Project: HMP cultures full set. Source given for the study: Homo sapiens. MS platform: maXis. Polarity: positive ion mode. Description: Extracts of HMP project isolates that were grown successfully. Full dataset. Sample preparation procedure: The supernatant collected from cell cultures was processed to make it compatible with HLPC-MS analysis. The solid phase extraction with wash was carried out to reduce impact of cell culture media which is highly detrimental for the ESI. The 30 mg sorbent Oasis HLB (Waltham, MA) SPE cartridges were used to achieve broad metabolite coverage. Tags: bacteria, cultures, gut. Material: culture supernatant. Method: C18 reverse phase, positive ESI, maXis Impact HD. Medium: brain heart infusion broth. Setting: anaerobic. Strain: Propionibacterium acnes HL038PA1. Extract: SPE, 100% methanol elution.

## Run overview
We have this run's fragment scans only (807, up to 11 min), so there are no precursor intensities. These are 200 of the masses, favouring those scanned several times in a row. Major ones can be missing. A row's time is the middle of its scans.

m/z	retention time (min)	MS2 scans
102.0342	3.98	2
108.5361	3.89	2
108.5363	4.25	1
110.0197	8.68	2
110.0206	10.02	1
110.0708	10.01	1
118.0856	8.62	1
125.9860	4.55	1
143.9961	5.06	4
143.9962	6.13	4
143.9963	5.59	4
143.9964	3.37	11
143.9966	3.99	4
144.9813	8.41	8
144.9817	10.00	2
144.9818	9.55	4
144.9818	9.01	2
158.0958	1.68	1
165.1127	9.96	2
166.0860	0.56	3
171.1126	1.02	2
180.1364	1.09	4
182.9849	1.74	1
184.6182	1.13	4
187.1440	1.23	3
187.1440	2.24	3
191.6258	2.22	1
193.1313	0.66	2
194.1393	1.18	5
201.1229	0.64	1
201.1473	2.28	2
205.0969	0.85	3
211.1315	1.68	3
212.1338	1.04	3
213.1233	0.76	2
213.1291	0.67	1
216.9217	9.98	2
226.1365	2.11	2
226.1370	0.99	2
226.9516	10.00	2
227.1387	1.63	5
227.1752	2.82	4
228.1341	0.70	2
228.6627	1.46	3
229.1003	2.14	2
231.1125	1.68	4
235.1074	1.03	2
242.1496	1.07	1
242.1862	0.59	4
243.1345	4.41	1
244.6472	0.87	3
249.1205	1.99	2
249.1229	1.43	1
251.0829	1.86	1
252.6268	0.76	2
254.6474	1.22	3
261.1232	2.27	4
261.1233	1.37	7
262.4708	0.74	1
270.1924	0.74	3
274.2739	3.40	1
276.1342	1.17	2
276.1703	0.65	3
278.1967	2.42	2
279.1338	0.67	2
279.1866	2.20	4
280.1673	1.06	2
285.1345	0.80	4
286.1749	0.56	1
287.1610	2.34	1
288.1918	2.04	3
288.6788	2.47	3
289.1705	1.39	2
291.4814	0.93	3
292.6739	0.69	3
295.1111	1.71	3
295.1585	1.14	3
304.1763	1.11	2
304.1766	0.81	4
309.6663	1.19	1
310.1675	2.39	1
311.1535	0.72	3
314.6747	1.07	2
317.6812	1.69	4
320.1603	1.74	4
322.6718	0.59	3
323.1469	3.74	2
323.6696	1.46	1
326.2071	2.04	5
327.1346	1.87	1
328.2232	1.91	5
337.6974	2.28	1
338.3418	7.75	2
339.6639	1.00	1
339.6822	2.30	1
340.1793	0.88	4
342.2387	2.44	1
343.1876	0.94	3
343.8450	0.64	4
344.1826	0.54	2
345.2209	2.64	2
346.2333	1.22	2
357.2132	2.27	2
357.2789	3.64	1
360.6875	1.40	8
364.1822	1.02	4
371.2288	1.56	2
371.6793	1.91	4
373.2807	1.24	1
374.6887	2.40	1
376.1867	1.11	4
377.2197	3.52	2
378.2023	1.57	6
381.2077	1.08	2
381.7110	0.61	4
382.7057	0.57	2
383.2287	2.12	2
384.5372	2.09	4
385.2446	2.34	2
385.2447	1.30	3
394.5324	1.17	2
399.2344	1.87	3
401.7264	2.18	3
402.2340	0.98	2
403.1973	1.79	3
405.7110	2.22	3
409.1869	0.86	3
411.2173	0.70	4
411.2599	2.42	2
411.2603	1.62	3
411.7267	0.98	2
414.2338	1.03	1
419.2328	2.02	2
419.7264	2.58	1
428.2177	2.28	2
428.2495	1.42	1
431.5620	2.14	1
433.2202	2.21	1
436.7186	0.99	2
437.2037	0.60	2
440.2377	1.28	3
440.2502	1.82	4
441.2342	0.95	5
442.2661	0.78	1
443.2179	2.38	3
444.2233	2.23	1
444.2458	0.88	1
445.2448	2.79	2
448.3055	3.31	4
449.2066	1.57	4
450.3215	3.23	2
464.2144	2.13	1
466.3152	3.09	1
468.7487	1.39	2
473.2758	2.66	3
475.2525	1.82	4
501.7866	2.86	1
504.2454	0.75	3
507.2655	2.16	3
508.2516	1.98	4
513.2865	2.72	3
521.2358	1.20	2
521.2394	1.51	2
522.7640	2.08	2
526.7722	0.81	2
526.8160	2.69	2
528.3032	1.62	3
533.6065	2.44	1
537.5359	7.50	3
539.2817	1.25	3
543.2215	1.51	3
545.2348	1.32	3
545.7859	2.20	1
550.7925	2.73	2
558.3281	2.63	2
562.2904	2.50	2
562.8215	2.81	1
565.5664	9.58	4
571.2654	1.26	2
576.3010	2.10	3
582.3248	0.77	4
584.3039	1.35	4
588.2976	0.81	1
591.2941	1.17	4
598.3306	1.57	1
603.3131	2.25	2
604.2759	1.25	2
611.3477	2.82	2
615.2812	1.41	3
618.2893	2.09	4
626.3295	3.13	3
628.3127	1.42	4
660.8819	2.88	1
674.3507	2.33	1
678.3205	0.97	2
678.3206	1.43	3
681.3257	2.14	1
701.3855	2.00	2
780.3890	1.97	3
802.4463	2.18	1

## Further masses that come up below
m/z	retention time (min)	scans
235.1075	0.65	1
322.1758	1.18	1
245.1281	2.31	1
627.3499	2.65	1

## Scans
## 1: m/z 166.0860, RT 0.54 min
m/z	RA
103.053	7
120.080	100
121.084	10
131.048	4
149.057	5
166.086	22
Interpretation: [M+H]+, C9H11NO2, NC(Cc1ccccc1)C(=O)O, Phenylalanine [level 2].
Annotated peaks:
- m/z 166.086 C9H12NO2+ (precursor)
- m/z 131.048 C9H7O+ loss of H2O + NH3
- m/z 120.080 C8H10N+ loss of CH2O2
- m/z 103.053 C8H7+ loss of CH5NO2

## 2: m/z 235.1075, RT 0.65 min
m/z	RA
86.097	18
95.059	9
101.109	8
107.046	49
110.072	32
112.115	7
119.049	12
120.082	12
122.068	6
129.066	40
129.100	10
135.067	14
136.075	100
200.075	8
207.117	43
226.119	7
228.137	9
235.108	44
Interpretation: Tentatively cyclo(L-Tyr-Ala), CC1NC(=O)C(Cc2ccc(O)cc2)NC1=O or a related isomer (C12H14N2O3, [M+H]+).
Annotated peaks:
- m/z 235.108 C12H15N2O3+ (precursor)
- m/z 136.075 C8H10NO+ loss of C4H5NO2
- m/z 135.067 C8H9NO+•
- m/z 129.066 C5H9N2O2+ loss of C7H6O
- m/z 119.049 C8H7O+ loss of C4H8N2O2
- m/z 95.059 C5H7N2+ loss of C7H8O3

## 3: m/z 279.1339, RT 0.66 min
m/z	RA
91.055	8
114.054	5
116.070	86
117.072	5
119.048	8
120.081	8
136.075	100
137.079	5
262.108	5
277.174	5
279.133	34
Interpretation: [M+H]+ of tyrosyl-proline (C14H18N2O4); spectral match. NC(Cc1ccc(O)cc1)C(=O)N1CCCC1C(=O)O No standard was run, so an isomer is possible.
Annotated peaks:
- m/z 279.133 C14H19N2O4+ (precursor)
- m/z 262.108 C14H16NO4+ loss of NH3
- m/z 136.075 C8H10NO+ tyrosine immonium
- m/z 120.081 C8H10N+ phenylalanine immonium
- m/z 119.048 C8H7O+ loss of C6H12N2O3
- m/z 116.070 C5H10NO2+ (piece *N1CCCC1C(=O)O)
- m/z 114.054 C5H8NO2+ (piece *N1CCCC1C(=O)O)
- m/z 91.055 C7H7+ benzyl/tropylium

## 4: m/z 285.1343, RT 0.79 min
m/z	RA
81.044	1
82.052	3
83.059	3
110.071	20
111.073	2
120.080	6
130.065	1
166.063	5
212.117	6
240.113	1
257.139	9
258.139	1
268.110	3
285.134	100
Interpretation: Likely CYCLO(-HIS-PHE), O=C1NC(Cc2cnc[nH]2)C(=O)NC1Cc1ccccc1 or a close isomer (C15H16N4O2, [M+H]+).
Annotated peaks:
- m/z 285.134 C15H17N4O2+ (precursor)
- m/z 257.139 C14H17N4O+ loss of CO
- m/z 240.113 C14H14N3O+ loss of CH3NO
- m/z 212.117 C13H14N3+ loss of C2H3NO2
- m/z 130.065 C9H8N+ loss of C6H9N3O2
- m/z 120.080 C8H10N+ loss of C7H7N3O2
- m/z 110.071 C5H8N3+ loss of C10H9NO2
- m/z 83.059 C4H7N2+
- m/z 81.044 C4H5N2+

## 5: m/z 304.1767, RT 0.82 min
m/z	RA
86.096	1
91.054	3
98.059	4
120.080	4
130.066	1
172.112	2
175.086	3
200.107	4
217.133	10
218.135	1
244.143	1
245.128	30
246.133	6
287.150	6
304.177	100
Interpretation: Likely N=C(N)NCCCC1NC(=O)C(Cc2ccccc2)NC1=O or a close isomer (C15H21N5O2, [M+H]+).
Annotated peaks:
- m/z 304.177 C15H22N5O2+ (precursor)
- m/z 287.150 C15H19N4O2+ loss of NH3
- m/z 245.128 C14H17N2O2+ loss of CH5N3
- m/z 244.143 C14H18N3O+ loss of CH4N2O
- m/z 217.133 C13H17N2O+ loss of C2H5N3O
- m/z 200.107 C13H14NO+ loss of C2H8N4O
- m/z 175.086 C10H11N2O+ loss of C5H11N3O
- m/z 172.112 C12H14N+ loss of C3H8N4O2
- m/z 120.080 C8H10N+ loss of C7H12N4O2
- m/z 98.059 C5H8NO+
- m/z 91.054 C7H7+
- m/z 86.096 C5H12N+

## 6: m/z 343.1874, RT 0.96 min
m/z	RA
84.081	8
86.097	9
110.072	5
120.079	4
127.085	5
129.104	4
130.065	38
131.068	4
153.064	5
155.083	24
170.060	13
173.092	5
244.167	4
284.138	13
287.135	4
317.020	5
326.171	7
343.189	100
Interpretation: Tentatively NC(N)=NCCCC1NC(=O)C(Cc2c[nH]c3ccccc23)NC1=O or a related isomer (C17H22N6O2, [M+H]+). A better scan would help confirm this.
Annotated peaks:
- m/z 343.189 C17H23N6O2+ (precursor)
- m/z 287.135 C14H17N5O2+•
- m/z 284.138 C16H18N3O2+ loss of CH5N3
- m/z 244.167 C14H20N4+•
- m/z 170.060 C11H8NO+ loss of C6H15N5O
- m/z 153.064 C5H7N5O+•
- m/z 130.065 C9H8N+
- m/z 120.079 C8H10N+
- m/z 86.097 C5H12N+
- m/z 84.081 C5H10N+

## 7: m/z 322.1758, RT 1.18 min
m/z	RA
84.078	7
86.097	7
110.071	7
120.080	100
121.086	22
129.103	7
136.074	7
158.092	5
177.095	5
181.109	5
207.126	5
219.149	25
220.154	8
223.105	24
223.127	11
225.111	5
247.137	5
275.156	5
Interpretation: Likely Val-Phe-Gly, CC(C)C(N)C(=O)NC(Cc1ccccc1)C(=O)NCC(=O)O or a close isomer (C16H23N3O4, [M+H]+). Likely class: Polypeptides.
Annotated peaks:
- m/z 219.149 C13H19N2O+ loss of C3H5NO3
- m/z 158.092 C6H12N3O2+ loss of C10H12O2
- m/z 129.103 C6H13N2O+ loss of C10H11NO3
- m/z 120.080 C8H10N+
- m/z 110.071 C5H8N3+
- m/z 86.097 C5H12N+

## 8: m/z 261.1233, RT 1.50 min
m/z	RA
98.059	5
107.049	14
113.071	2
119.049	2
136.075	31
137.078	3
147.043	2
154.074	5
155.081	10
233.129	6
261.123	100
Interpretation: [M+H]+ of C14H16N2O3. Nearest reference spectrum cyclo(tyrosyl-prolyl), O=C1C(Cc2ccc(O)cc2)N=C(O)C2CCCN12; the fit is partial, so an isomer is as likely.
Annotated peaks:
- m/z 261.123 C14H17N2O3+ (precursor)
- m/z 233.129 C13H17N2O2+ loss of CO
- m/z 155.081 C7H11N2O2+ loss of C7H6O
- m/z 154.074 C7H10N2O2+•
- m/z 147.043 C9H7O2+ loss of C5H10N2O
- m/z 136.075 C8H10NO+ loss of C6H7NO2
- m/z 119.049 C8H7O+ loss of C6H10N2O2
- m/z 113.071 C5H9N2O+ loss of C9H8O2
- m/z 107.049 C7H7O+ loss of C7H10N2O2
- m/z 98.059 C5H8NO+ loss of C9H9NO2

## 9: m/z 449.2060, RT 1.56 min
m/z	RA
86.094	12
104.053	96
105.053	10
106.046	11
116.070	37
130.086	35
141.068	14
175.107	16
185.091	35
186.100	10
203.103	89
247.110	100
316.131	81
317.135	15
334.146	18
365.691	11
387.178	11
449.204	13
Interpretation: Likely CSCCC(NC(=O)C(NC(=O)C(N)C(C)O)C(C)O)C(=O)N1CCCC1C(=O)O or a close isomer (C18H32N4O7S, [M+H]+).
Annotated peaks:
- m/z 449.204 C18H33N4O7S+ (precursor)
- m/z 247.110 C10H19N2O3S+
- m/z 203.103 C8H15N2O4+
- m/z 185.091 C8H13N2O3+
- m/z 175.107 C7H15N2O3+
- m/z 130.086 C6H12NO2+
- m/z 116.070 C5H10NO2+
- m/z 104.053 C4H10NS+

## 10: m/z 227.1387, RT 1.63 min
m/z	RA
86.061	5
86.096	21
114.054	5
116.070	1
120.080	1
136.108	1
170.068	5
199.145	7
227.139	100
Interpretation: [M+H]+ of C11H18N2O3. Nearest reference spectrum cyclo(L-Leu-L-4-Hyp), CC(C)CC1NC(=O)C2CC(O)CN2C1=O; the fit is partial, so an isomer is as likely.
Annotated peaks:
- m/z 227.139 C11H19N2O3+ (precursor)
- m/z 199.145 C10H19N2O2+ loss of CO
- m/z 114.054 C5H8NO2+ loss of C6H11NO
- m/z 86.096 C5H12N+ loss of C6H7NO3
- m/z 86.061 C4H8NO+ loss of C7H11NO2

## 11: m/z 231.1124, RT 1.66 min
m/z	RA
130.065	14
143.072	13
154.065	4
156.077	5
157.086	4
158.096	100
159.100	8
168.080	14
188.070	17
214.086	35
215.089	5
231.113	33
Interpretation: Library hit: Tetrahydroharman-3-carboxylic acid; C13H14N2O2; [M+H]+; CC1NC(C(=O)O)Cc2c1[nH]c1ccccc21.
Annotated peaks:
- m/z 231.113 C13H15N2O2+ (precursor)
- m/z 214.086 C13H12NO2+ loss of NH3
- m/z 188.070 C11H10NO2+ loss of C2H5N
- m/z 168.080 C12H10N+ loss of CH5NO2
- m/z 158.096 C11H12N+ loss of C2H3NO2
- m/z 154.065 C11H8N+ loss of C2H7NO2
- m/z 143.072 C10H9N+•
- m/z 130.065 C9H8N+ indolylmethyl (quinolinium)

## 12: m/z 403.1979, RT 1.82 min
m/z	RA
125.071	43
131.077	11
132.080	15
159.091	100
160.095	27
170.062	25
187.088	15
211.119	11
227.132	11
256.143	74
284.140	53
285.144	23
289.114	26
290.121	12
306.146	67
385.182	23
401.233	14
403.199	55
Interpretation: Tentatively CC(O)C(NC(=O)C(Cc1c[nH]c2ccccc12)NC(=O)C1CCCN1)C(=O)O or a related isomer (C20H26N4O5, [M+H]+).
Annotated peaks:
- m/z 403.199 C20H27N4O5+ (precursor)
- m/z 256.143 C15H18N3O+ loss of C5H9NO4
- m/z 227.132 C15H17NO+•
- m/z 211.119 C9H15N4O2+ loss of C11H12O3
- m/z 159.091 C10H11N2+
- m/z 132.080 C9H10N+
- m/z 125.071 C6H9N2O+

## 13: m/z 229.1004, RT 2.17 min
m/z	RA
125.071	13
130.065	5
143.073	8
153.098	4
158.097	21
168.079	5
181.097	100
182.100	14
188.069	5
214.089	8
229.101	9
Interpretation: Tentatively cyclo(methionylpropyl), CSCCC1NC(=O)C2CCCN2C1=O or a related isomer (C10H16N2O2S, [M+H]+).
Annotated peaks:
- m/z 229.101 C10H17N2O2S+ (precursor)
- m/z 181.097 C9H13N2O2+ loss of CH4S
- m/z 130.065 C9H8N+
- m/z 125.071 C6H9N2O+ loss of C4H8OS

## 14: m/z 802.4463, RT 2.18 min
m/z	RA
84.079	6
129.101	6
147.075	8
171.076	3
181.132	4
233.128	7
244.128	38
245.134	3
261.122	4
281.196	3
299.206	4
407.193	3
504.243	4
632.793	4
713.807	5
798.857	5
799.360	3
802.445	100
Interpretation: Tentatively CC(NC(=O)C(N)CCCCN)C(=O)NC(C(=O)N1CCCC1C(=O)NC(Cc1ccc(O)cc1)C(=O)N1CCCC1C(=O)NC(CCC(N)=O)C(=O)O)C(C)C or a related isomer (C38H59N9O10, [M+H]+).
Annotated peaks:
- m/z 802.445 C38H60N9O10+ (precursor)
- m/z 299.206 C14H27N4O3+
- m/z 233.128 C13H17N2O2+
- m/z 181.132 C10H17N2O+
- m/z 171.076 C7H11N2O3+
- m/z 147.075 C5H11N2O3+
- m/z 129.101 C6H13N2O+
- m/z 84.079 C5H10N+

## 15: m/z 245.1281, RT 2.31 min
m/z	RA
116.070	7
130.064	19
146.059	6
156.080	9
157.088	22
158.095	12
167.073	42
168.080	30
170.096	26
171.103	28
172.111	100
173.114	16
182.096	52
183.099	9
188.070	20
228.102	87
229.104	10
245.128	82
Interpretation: Tentatively CC1(C)NC(C(=O)O)Cc2c1[nH]c1ccccc21 or a related isomer (C14H16N2O2, [M+H]+).
Chance of each structure for C14H16N2O2 [M+H]+:
- 0.36 CC1(C)NC(C(=O)O)Cc2c1[nH]c1ccccc21
- 0.18 CCC1NC(C(=O)O)Cc2c1[nH]c1ccccc21
- 0.46 other
Annotated peaks:
- m/z 245.128 C14H17N2O2+ (precursor)
- m/z 228.102 C14H14NO2+ loss of NH3
- m/z 188.070 C11H10NO2+ loss of C3H7N
- m/z 182.096 C13H12N+ loss of CH5NO2
- m/z 172.111 C12H14N+ loss of C2H3NO2
- m/z 171.103 C12H13N+•
- m/z 170.096 C12H12N+ loss of C2H5NO2
- m/z 168.080 C12H10N+ loss of C2H7NO2
- m/z 167.073 C12H9N+•
- m/z 158.095 C11H12N+ loss of C3H5NO2
- m/z 157.088 C11H11N+•
- m/z 156.080 C11H10N+ loss of C3H7NO2
- m/z 146.059 C9H8NO+ loss of C5H9NO
- m/z 130.064 C9H8N+ loss of C5H9NO2
- m/z 116.070 C5H10NO2+ loss of C9H7N

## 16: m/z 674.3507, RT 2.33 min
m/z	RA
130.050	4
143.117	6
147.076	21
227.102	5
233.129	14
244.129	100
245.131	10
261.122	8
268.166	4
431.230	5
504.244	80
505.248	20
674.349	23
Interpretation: Tentatively CC(N)C(=O)NC(C(=O)N1CCCC1C(=O)NC(Cc1ccc(O)cc1)C(=O)N1CCCC1C(=O)NC(CCC(N)=O)C(=O)O)C(C)C or a related isomer (C32H47N7O9, [M+H]+).
Annotated peaks:
- m/z 674.349 C32H48N7O9+ (precursor)
- m/z 268.166 C13H22N3O3+
- m/z 261.122 C14H17N2O3+
- m/z 233.129 C13H17N2O2+
- m/z 147.076 C5H11N2O3+
- m/z 143.117 C7H15N2O+
- m/z 130.050 C5H8NO3+

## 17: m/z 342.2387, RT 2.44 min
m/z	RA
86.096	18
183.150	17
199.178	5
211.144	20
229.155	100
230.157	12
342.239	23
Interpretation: Tentative: diprotin A (C17H31N3O4, [M+H]+), CCC(C)C(N)C(=O)N1CCCC1C(=O)NC(C(=O)O)C(C)CC, or a close isomer.
Annotated peaks:
- m/z 342.239 C17H32N3O4+ (precursor)
- m/z 229.155 C11H21N2O3+ loss of C6H11NO
- m/z 211.144 C11H19N2O2+ loss of C6H13NO2
- m/z 183.150 C10H19N2O+ loss of C7H13NO3
- m/z 86.096 C5H12N+

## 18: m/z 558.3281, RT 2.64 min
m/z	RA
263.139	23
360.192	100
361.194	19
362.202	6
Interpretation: Likely CC(C)C(N)C(=O)NC(C(=O)N1CCCC1C(=O)N1CCCC1C(=O)NC(Cc1ccccc1)C(=O)O)C(C)C or a close isomer (C29H43N5O6, [M+H]+). Likely class: Polypeptides.
Annotated peaks:
- m/z 362.202 C14H28N5O6+ loss of C15H16
- m/z 360.192 C19H26N3O4+ loss of C10H18N2O2
- m/z 263.139 C14H19N2O3+

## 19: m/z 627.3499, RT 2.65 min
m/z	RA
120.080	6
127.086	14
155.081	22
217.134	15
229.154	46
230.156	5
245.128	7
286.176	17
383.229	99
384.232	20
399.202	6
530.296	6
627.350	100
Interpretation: Likely Isoleucine, L-prolyl-phenylalanyl-prolylglycyl-prolyl-, CCC(C)C(NC(=O)C1CCCN1C(=O)CNC(=O)C1CCCN1C(=O)C(Cc1ccccc1)NC(=O)C1CCCN1)C(=O)O or a close isomer (C32H46N6O7, [M+H]+).
Annotated peaks:
- m/z 627.350 C32H47N6O7+ (precursor)
- m/z 530.296 C27H40N5O6+ loss of C5H7NO
- m/z 399.202 C21H27N4O4+
- m/z 286.176 C13H24N3O4+
- m/z 245.128 C14H17N2O2+
- m/z 229.154 C11H21N2O3+
- m/z 217.134 C13H17N2O+
- m/z 155.081 C7H11N2O2+
- m/z 127.086 C6H11N2O+
- m/z 120.080 C8H10N+

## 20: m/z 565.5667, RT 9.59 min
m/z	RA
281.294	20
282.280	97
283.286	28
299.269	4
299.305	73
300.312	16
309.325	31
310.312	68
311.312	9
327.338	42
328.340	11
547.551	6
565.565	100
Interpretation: Likely N-[2-(hexadecanoylamino)ethyl]octadecanamide, CCCCCCCCCCCCCCCCCC(=O)NCCNC(=O)CCCCCCCCCCCCCCC or a close isomer (C36H72N2O2, [M+H]+).
Annotated peaks:
- m/z 565.565 C36H73N2O2+ (precursor)
- m/z 547.551 C36H71N2O+ loss of H2O
- m/z 327.338 C20H43N2O+
- m/z 310.312 C20H40NO+
- m/z 309.325 C20H41N2+
- m/z 299.305 C18H39N2O+
- m/z 299.269 C17H35N2O2+
- m/z 282.280 C18H36NO+
- m/z 281.294 C18H37N2+

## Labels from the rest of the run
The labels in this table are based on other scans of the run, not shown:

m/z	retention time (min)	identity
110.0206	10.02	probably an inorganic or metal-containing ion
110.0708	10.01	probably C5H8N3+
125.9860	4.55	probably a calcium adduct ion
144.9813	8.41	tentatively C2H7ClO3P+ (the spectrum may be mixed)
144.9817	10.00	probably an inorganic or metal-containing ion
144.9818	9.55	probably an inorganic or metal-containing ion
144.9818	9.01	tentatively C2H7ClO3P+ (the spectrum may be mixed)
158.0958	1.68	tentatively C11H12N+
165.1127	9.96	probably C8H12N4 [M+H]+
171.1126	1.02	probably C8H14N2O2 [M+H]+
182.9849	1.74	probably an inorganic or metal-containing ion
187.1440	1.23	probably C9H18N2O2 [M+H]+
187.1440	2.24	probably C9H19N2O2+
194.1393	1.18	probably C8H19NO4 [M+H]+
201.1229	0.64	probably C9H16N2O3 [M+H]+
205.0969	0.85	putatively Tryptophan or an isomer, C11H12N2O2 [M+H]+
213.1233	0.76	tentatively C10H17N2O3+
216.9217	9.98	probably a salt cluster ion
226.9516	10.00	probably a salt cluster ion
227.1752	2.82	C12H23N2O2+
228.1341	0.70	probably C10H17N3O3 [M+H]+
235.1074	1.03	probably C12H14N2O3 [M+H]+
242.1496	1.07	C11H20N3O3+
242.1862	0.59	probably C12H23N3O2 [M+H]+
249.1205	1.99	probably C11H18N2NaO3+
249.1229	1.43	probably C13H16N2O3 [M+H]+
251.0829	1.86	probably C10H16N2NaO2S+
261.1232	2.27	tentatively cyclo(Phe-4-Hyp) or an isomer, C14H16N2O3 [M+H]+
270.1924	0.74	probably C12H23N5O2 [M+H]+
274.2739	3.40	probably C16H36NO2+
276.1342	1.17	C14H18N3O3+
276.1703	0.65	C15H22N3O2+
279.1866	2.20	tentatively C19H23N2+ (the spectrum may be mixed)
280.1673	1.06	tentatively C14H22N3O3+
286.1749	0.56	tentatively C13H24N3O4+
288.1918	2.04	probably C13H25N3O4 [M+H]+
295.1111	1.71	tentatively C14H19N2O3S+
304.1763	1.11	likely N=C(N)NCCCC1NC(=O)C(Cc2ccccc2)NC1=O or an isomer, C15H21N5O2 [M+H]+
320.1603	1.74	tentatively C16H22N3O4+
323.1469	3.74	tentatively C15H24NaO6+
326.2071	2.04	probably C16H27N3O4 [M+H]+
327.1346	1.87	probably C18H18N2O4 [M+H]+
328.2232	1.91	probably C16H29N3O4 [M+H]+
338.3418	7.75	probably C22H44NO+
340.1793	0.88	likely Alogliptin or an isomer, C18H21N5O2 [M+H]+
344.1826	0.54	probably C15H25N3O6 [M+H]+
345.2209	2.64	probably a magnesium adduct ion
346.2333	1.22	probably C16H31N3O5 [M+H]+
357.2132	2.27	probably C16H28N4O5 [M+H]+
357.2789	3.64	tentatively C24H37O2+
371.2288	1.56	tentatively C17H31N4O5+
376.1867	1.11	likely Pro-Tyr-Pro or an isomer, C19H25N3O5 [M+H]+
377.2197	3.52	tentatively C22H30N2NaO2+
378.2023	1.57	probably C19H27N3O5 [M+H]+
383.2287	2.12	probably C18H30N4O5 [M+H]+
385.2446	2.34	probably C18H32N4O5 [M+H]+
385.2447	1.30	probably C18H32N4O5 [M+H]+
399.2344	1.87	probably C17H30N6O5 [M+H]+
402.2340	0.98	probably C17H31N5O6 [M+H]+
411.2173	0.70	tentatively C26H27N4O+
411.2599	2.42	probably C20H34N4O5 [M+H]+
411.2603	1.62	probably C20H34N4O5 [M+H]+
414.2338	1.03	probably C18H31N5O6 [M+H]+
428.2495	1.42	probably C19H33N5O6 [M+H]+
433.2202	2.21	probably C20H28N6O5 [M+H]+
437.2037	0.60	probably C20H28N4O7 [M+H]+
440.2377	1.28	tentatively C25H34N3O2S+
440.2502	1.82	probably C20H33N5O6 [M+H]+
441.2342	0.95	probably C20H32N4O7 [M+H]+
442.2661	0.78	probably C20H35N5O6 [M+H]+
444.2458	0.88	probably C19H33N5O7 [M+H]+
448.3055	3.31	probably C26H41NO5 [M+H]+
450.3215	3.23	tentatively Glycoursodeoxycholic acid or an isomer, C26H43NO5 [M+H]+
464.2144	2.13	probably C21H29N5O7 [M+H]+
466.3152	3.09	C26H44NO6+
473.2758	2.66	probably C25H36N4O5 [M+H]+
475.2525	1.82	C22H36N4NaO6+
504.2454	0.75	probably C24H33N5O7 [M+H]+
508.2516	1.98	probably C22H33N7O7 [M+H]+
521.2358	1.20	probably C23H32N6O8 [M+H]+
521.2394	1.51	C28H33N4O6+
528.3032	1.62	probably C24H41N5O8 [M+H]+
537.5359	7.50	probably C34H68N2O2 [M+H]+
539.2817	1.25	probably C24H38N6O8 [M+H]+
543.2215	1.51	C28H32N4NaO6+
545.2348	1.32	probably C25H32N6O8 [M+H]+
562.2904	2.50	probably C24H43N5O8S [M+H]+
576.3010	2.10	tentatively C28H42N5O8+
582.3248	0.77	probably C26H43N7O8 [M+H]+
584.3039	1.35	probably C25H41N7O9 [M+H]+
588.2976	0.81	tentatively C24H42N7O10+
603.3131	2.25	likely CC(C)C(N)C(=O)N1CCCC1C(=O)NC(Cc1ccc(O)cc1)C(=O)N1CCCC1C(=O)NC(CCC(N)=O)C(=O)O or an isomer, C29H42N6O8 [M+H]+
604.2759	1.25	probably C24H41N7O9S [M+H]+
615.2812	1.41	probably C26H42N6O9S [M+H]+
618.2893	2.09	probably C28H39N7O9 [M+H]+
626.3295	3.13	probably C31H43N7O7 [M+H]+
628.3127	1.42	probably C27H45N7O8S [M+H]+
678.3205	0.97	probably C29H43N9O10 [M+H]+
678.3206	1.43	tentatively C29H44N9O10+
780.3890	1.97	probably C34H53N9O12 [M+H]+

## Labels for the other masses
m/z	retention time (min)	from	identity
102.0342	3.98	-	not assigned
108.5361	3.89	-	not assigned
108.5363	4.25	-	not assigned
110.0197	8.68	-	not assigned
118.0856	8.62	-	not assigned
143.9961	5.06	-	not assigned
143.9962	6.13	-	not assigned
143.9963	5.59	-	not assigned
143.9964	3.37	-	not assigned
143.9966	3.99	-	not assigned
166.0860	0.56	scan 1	putatively Phenylalanine, C9H11NO2 [M+H]+
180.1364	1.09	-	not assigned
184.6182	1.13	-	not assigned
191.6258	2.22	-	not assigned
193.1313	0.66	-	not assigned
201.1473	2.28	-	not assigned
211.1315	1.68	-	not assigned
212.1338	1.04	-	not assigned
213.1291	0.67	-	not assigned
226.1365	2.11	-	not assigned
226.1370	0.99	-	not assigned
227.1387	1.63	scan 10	tentatively cyclo(L-Leu-L-4-Hyp) or an isomer, C11H18N2O3 [M+H]+
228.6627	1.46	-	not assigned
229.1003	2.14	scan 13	tentatively cyclo(methionylpropyl) or an isomer, C10H16N2O2S [M+H]+
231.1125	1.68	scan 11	putatively Tetrahydroharman-3-carboxylic acid, C13H14N2O2 [M+H]+
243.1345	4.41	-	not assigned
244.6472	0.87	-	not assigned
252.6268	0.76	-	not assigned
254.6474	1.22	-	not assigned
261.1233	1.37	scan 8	tentatively cyclo(tyrosyl-prolyl) or an isomer, C14H16N2O3 [M+H]+
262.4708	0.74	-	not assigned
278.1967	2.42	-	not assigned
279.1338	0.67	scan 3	putatively tyrosyl-proline, C14H18N2O4 [M+H]+
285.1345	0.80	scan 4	likely CYCLO(-HIS-PHE) or an isomer, C15H16N4O2 [M+H]+
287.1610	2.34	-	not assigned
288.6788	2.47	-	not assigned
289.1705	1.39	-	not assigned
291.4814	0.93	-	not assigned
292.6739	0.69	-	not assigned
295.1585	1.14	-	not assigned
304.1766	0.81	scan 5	likely N=C(N)NCCCC1NC(=O)C(Cc2ccccc2)NC1=O or an isomer, C15H21N5O2 [M+H]+
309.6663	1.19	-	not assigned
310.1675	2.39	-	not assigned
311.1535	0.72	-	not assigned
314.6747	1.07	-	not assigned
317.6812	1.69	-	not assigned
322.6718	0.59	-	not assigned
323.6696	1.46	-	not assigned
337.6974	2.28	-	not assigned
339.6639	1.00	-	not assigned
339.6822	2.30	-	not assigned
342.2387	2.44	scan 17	tentatively diprotin A or an isomer, C17H31N3O4 [M+H]+
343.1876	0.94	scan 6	tentatively NC(N)=NCCCC1NC(=O)C(Cc2c[nH]c3ccccc23)NC1=O or an isomer, C17H22N6O2 [M+H]+
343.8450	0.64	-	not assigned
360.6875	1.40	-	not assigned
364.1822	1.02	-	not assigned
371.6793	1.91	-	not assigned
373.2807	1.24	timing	probably [2M+H]+ of the molecule that gives 187.1440 (C9H18N2O2)
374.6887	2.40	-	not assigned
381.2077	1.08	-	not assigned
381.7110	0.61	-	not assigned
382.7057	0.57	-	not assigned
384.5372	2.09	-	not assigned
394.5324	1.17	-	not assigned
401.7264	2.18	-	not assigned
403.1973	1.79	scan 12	tentatively CC(O)C(NC(=O)C(Cc1c[nH]c2ccccc12)NC(=O)C1CCCN1)C(=O)O or an isomer, C20H26N4O5 [M+H]+
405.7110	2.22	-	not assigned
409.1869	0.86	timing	probably [2M+H]+ of the molecule that gives 205.0969 (putatively Tryptophan or an isomer)
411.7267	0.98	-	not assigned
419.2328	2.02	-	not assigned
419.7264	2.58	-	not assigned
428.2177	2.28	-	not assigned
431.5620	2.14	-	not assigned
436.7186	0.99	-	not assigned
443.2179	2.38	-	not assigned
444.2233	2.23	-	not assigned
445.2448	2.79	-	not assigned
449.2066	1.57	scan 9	likely CSCCC(NC(=O)C(NC(=O)C(N)C(C)O)C(C)O)C(=O)N1CCCC1C(=O)O or an isomer, C18H32N4O7S [M+H]+
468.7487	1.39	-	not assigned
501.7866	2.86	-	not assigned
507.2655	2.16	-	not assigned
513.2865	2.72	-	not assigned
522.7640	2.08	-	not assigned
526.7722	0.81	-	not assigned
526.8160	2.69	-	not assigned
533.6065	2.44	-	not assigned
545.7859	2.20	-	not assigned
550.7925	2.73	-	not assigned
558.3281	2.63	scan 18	likely CC(C)C(N)C(=O)NC(C(=O)N1CCCC1C(=O)N1CCCC1C(=O)NC(Cc1ccccc1)C(=O)O)C(C)C or an isomer, C29H43N5O6 [M+H]+
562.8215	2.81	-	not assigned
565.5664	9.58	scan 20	likely N-[2-(hexadecanoylamino)ethyl]octadecanamide or an isomer, C36H72N2O2 [M+H]+, usually a lab contaminant
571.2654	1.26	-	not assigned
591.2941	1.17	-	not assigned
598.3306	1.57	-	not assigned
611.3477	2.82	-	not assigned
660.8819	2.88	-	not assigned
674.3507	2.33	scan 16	tentatively CC(N)C(=O)NC(C(=O)N1CCCC1C(=O)NC(Cc1ccc(O)cc1)C(=O)N1CCCC1C(=O)NC(CCC(N)=O)C(=O)O)C(C)C or an isomer, C32H47N7O9 [M+H]+
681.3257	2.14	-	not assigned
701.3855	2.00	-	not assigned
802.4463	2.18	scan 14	tentatively CC(NC(=O)C(N)CCCCN)C(=O)NC(C(=O)N1CCCC1C(=O)NC(Cc1ccc(O)cc1)C(=O)N1CCCC1C(=O)NC(CCC(N)=O)C(=O)O)C(C)C or an isomer, C38H59N9O10 [M+H]+
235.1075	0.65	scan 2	tentatively cyclo(L-Tyr-Ala) or an isomer, C12H14N2O3 [M+H]+
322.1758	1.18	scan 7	likely Val-Phe-Gly or an isomer, C16H23N3O4 [M+H]+
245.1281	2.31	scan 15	tentatively CC1(C)NC(C(=O)O)Cc2c1[nH]c1ccccc21 or an isomer, C14H16N2O2 [M+H]+
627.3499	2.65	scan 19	likely Isoleucine, L-prolyl-phenylalanyl-prolylglycyl-prolyl- or an isomer, C32H46N6O7 [M+H]+

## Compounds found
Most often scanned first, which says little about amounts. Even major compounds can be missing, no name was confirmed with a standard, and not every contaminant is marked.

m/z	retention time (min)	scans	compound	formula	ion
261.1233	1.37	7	tentatively cyclo(tyrosyl-prolyl) or an isomer	C14H16N2O3	[M+H]+
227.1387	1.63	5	tentatively cyclo(L-Leu-L-4-Hyp) or an isomer	C11H18N2O3	[M+H]+
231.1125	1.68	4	putatively Tetrahydroharman-3-carboxylic acid	C13H14N2O2	[M+H]+
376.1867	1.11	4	likely Pro-Tyr-Pro or an isomer	C19H25N3O5	[M+H]+
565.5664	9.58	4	likely N-[2-(hexadecanoylamino)ethyl]octadecanamide or an isomer, usually a lab contaminant	C36H72N2O2	[M+H]+
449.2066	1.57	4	likely CSCCC(NC(=O)C(NC(=O)C(N)C(C)O)C(C)O)C(=O)N1CCCC1C(=O)O or an isomer	C18H32N4O7S	[M+H]+
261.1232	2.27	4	tentatively cyclo(Phe-4-Hyp) or an isomer	C14H16N2O3	[M+H]+
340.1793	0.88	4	likely Alogliptin or an isomer	C18H21N5O2	[M+H]+
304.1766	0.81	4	likely N=C(N)NCCCC1NC(=O)C(Cc2ccccc2)NC1=O or an isomer	C15H21N5O2	[M+H]+
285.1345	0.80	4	likely CYCLO(-HIS-PHE) or an isomer	C15H16N4O2	[M+H]+
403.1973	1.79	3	tentatively CC(O)C(NC(=O)C(Cc1c[nH]c2ccccc12)NC(=O)C1CCCN1)C(=O)O or an isomer	C20H26N4O5	[M+H]+
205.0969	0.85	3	putatively Tryptophan or an isomer	C11H12N2O2	[M+H]+
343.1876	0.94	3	tentatively NC(N)=NCCCC1NC(=O)C(Cc2c[nH]c3ccccc23)NC1=O or an isomer	C17H22N6O2	[M+H]+
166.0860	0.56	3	putatively Phenylalanine	C9H11NO2	[M+H]+
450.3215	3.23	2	tentatively Glycoursodeoxycholic acid or an isomer	C26H43NO5	[M+H]+
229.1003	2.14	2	tentatively cyclo(methionylpropyl) or an isomer	C10H16N2O2S	[M+H]+
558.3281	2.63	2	likely CC(C)C(N)C(=O)NC(C(=O)N1CCCC1C(=O)N1CCCC1C(=O)NC(Cc1ccccc1)C(=O)O)C(C)C or an isomer	C29H43N5O6	[M+H]+
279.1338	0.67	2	putatively tyrosyl-proline	C14H18N2O4	[M+H]+
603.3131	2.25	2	likely CC(C)C(N)C(=O)N1CCCC1C(=O)NC(Cc1ccc(O)cc1)C(=O)N1CCCC1C(=O)NC(CCC(N)=O)C(=O)O or an isomer	C29H42N6O8	[M+H]+
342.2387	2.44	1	tentatively diprotin A or an isomer	C17H31N3O4	[M+H]+
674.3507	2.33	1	tentatively CC(N)C(=O)NC(C(=O)N1CCCC1C(=O)NC(Cc1ccc(O)cc1)C(=O)N1CCCC1C(=O)NC(CCC(N)=O)C(=O)O)C(C)C or an isomer	C32H47N7O9	[M+H]+
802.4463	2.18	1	tentatively CC(NC(=O)C(N)CCCCN)C(=O)NC(C(=O)N1CCCC1C(=O)NC(Cc1ccc(O)cc1)C(=O)N1CCCC1C(=O)NC(CCC(N)=O)C(=O)O)C(C)C or an isomer	C38H59N9O10	[M+H]+
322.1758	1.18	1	likely Val-Phe-Gly or an isomer	C16H23N3O4	[M+H]+
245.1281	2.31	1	tentatively CC1(C)NC(C(=O)O)Cc2c1[nH]c1ccccc21 or an isomer	C14H16N2O2	[M+H]+
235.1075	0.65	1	tentatively cyclo(L-Tyr-Ala) or an isomer	C12H14N2O3	[M+H]+
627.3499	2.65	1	likely Isoleucine, L-prolyl-phenylalanyl-prolylglycyl-prolyl- or an isomer	C32H46N6O7	[M+H]+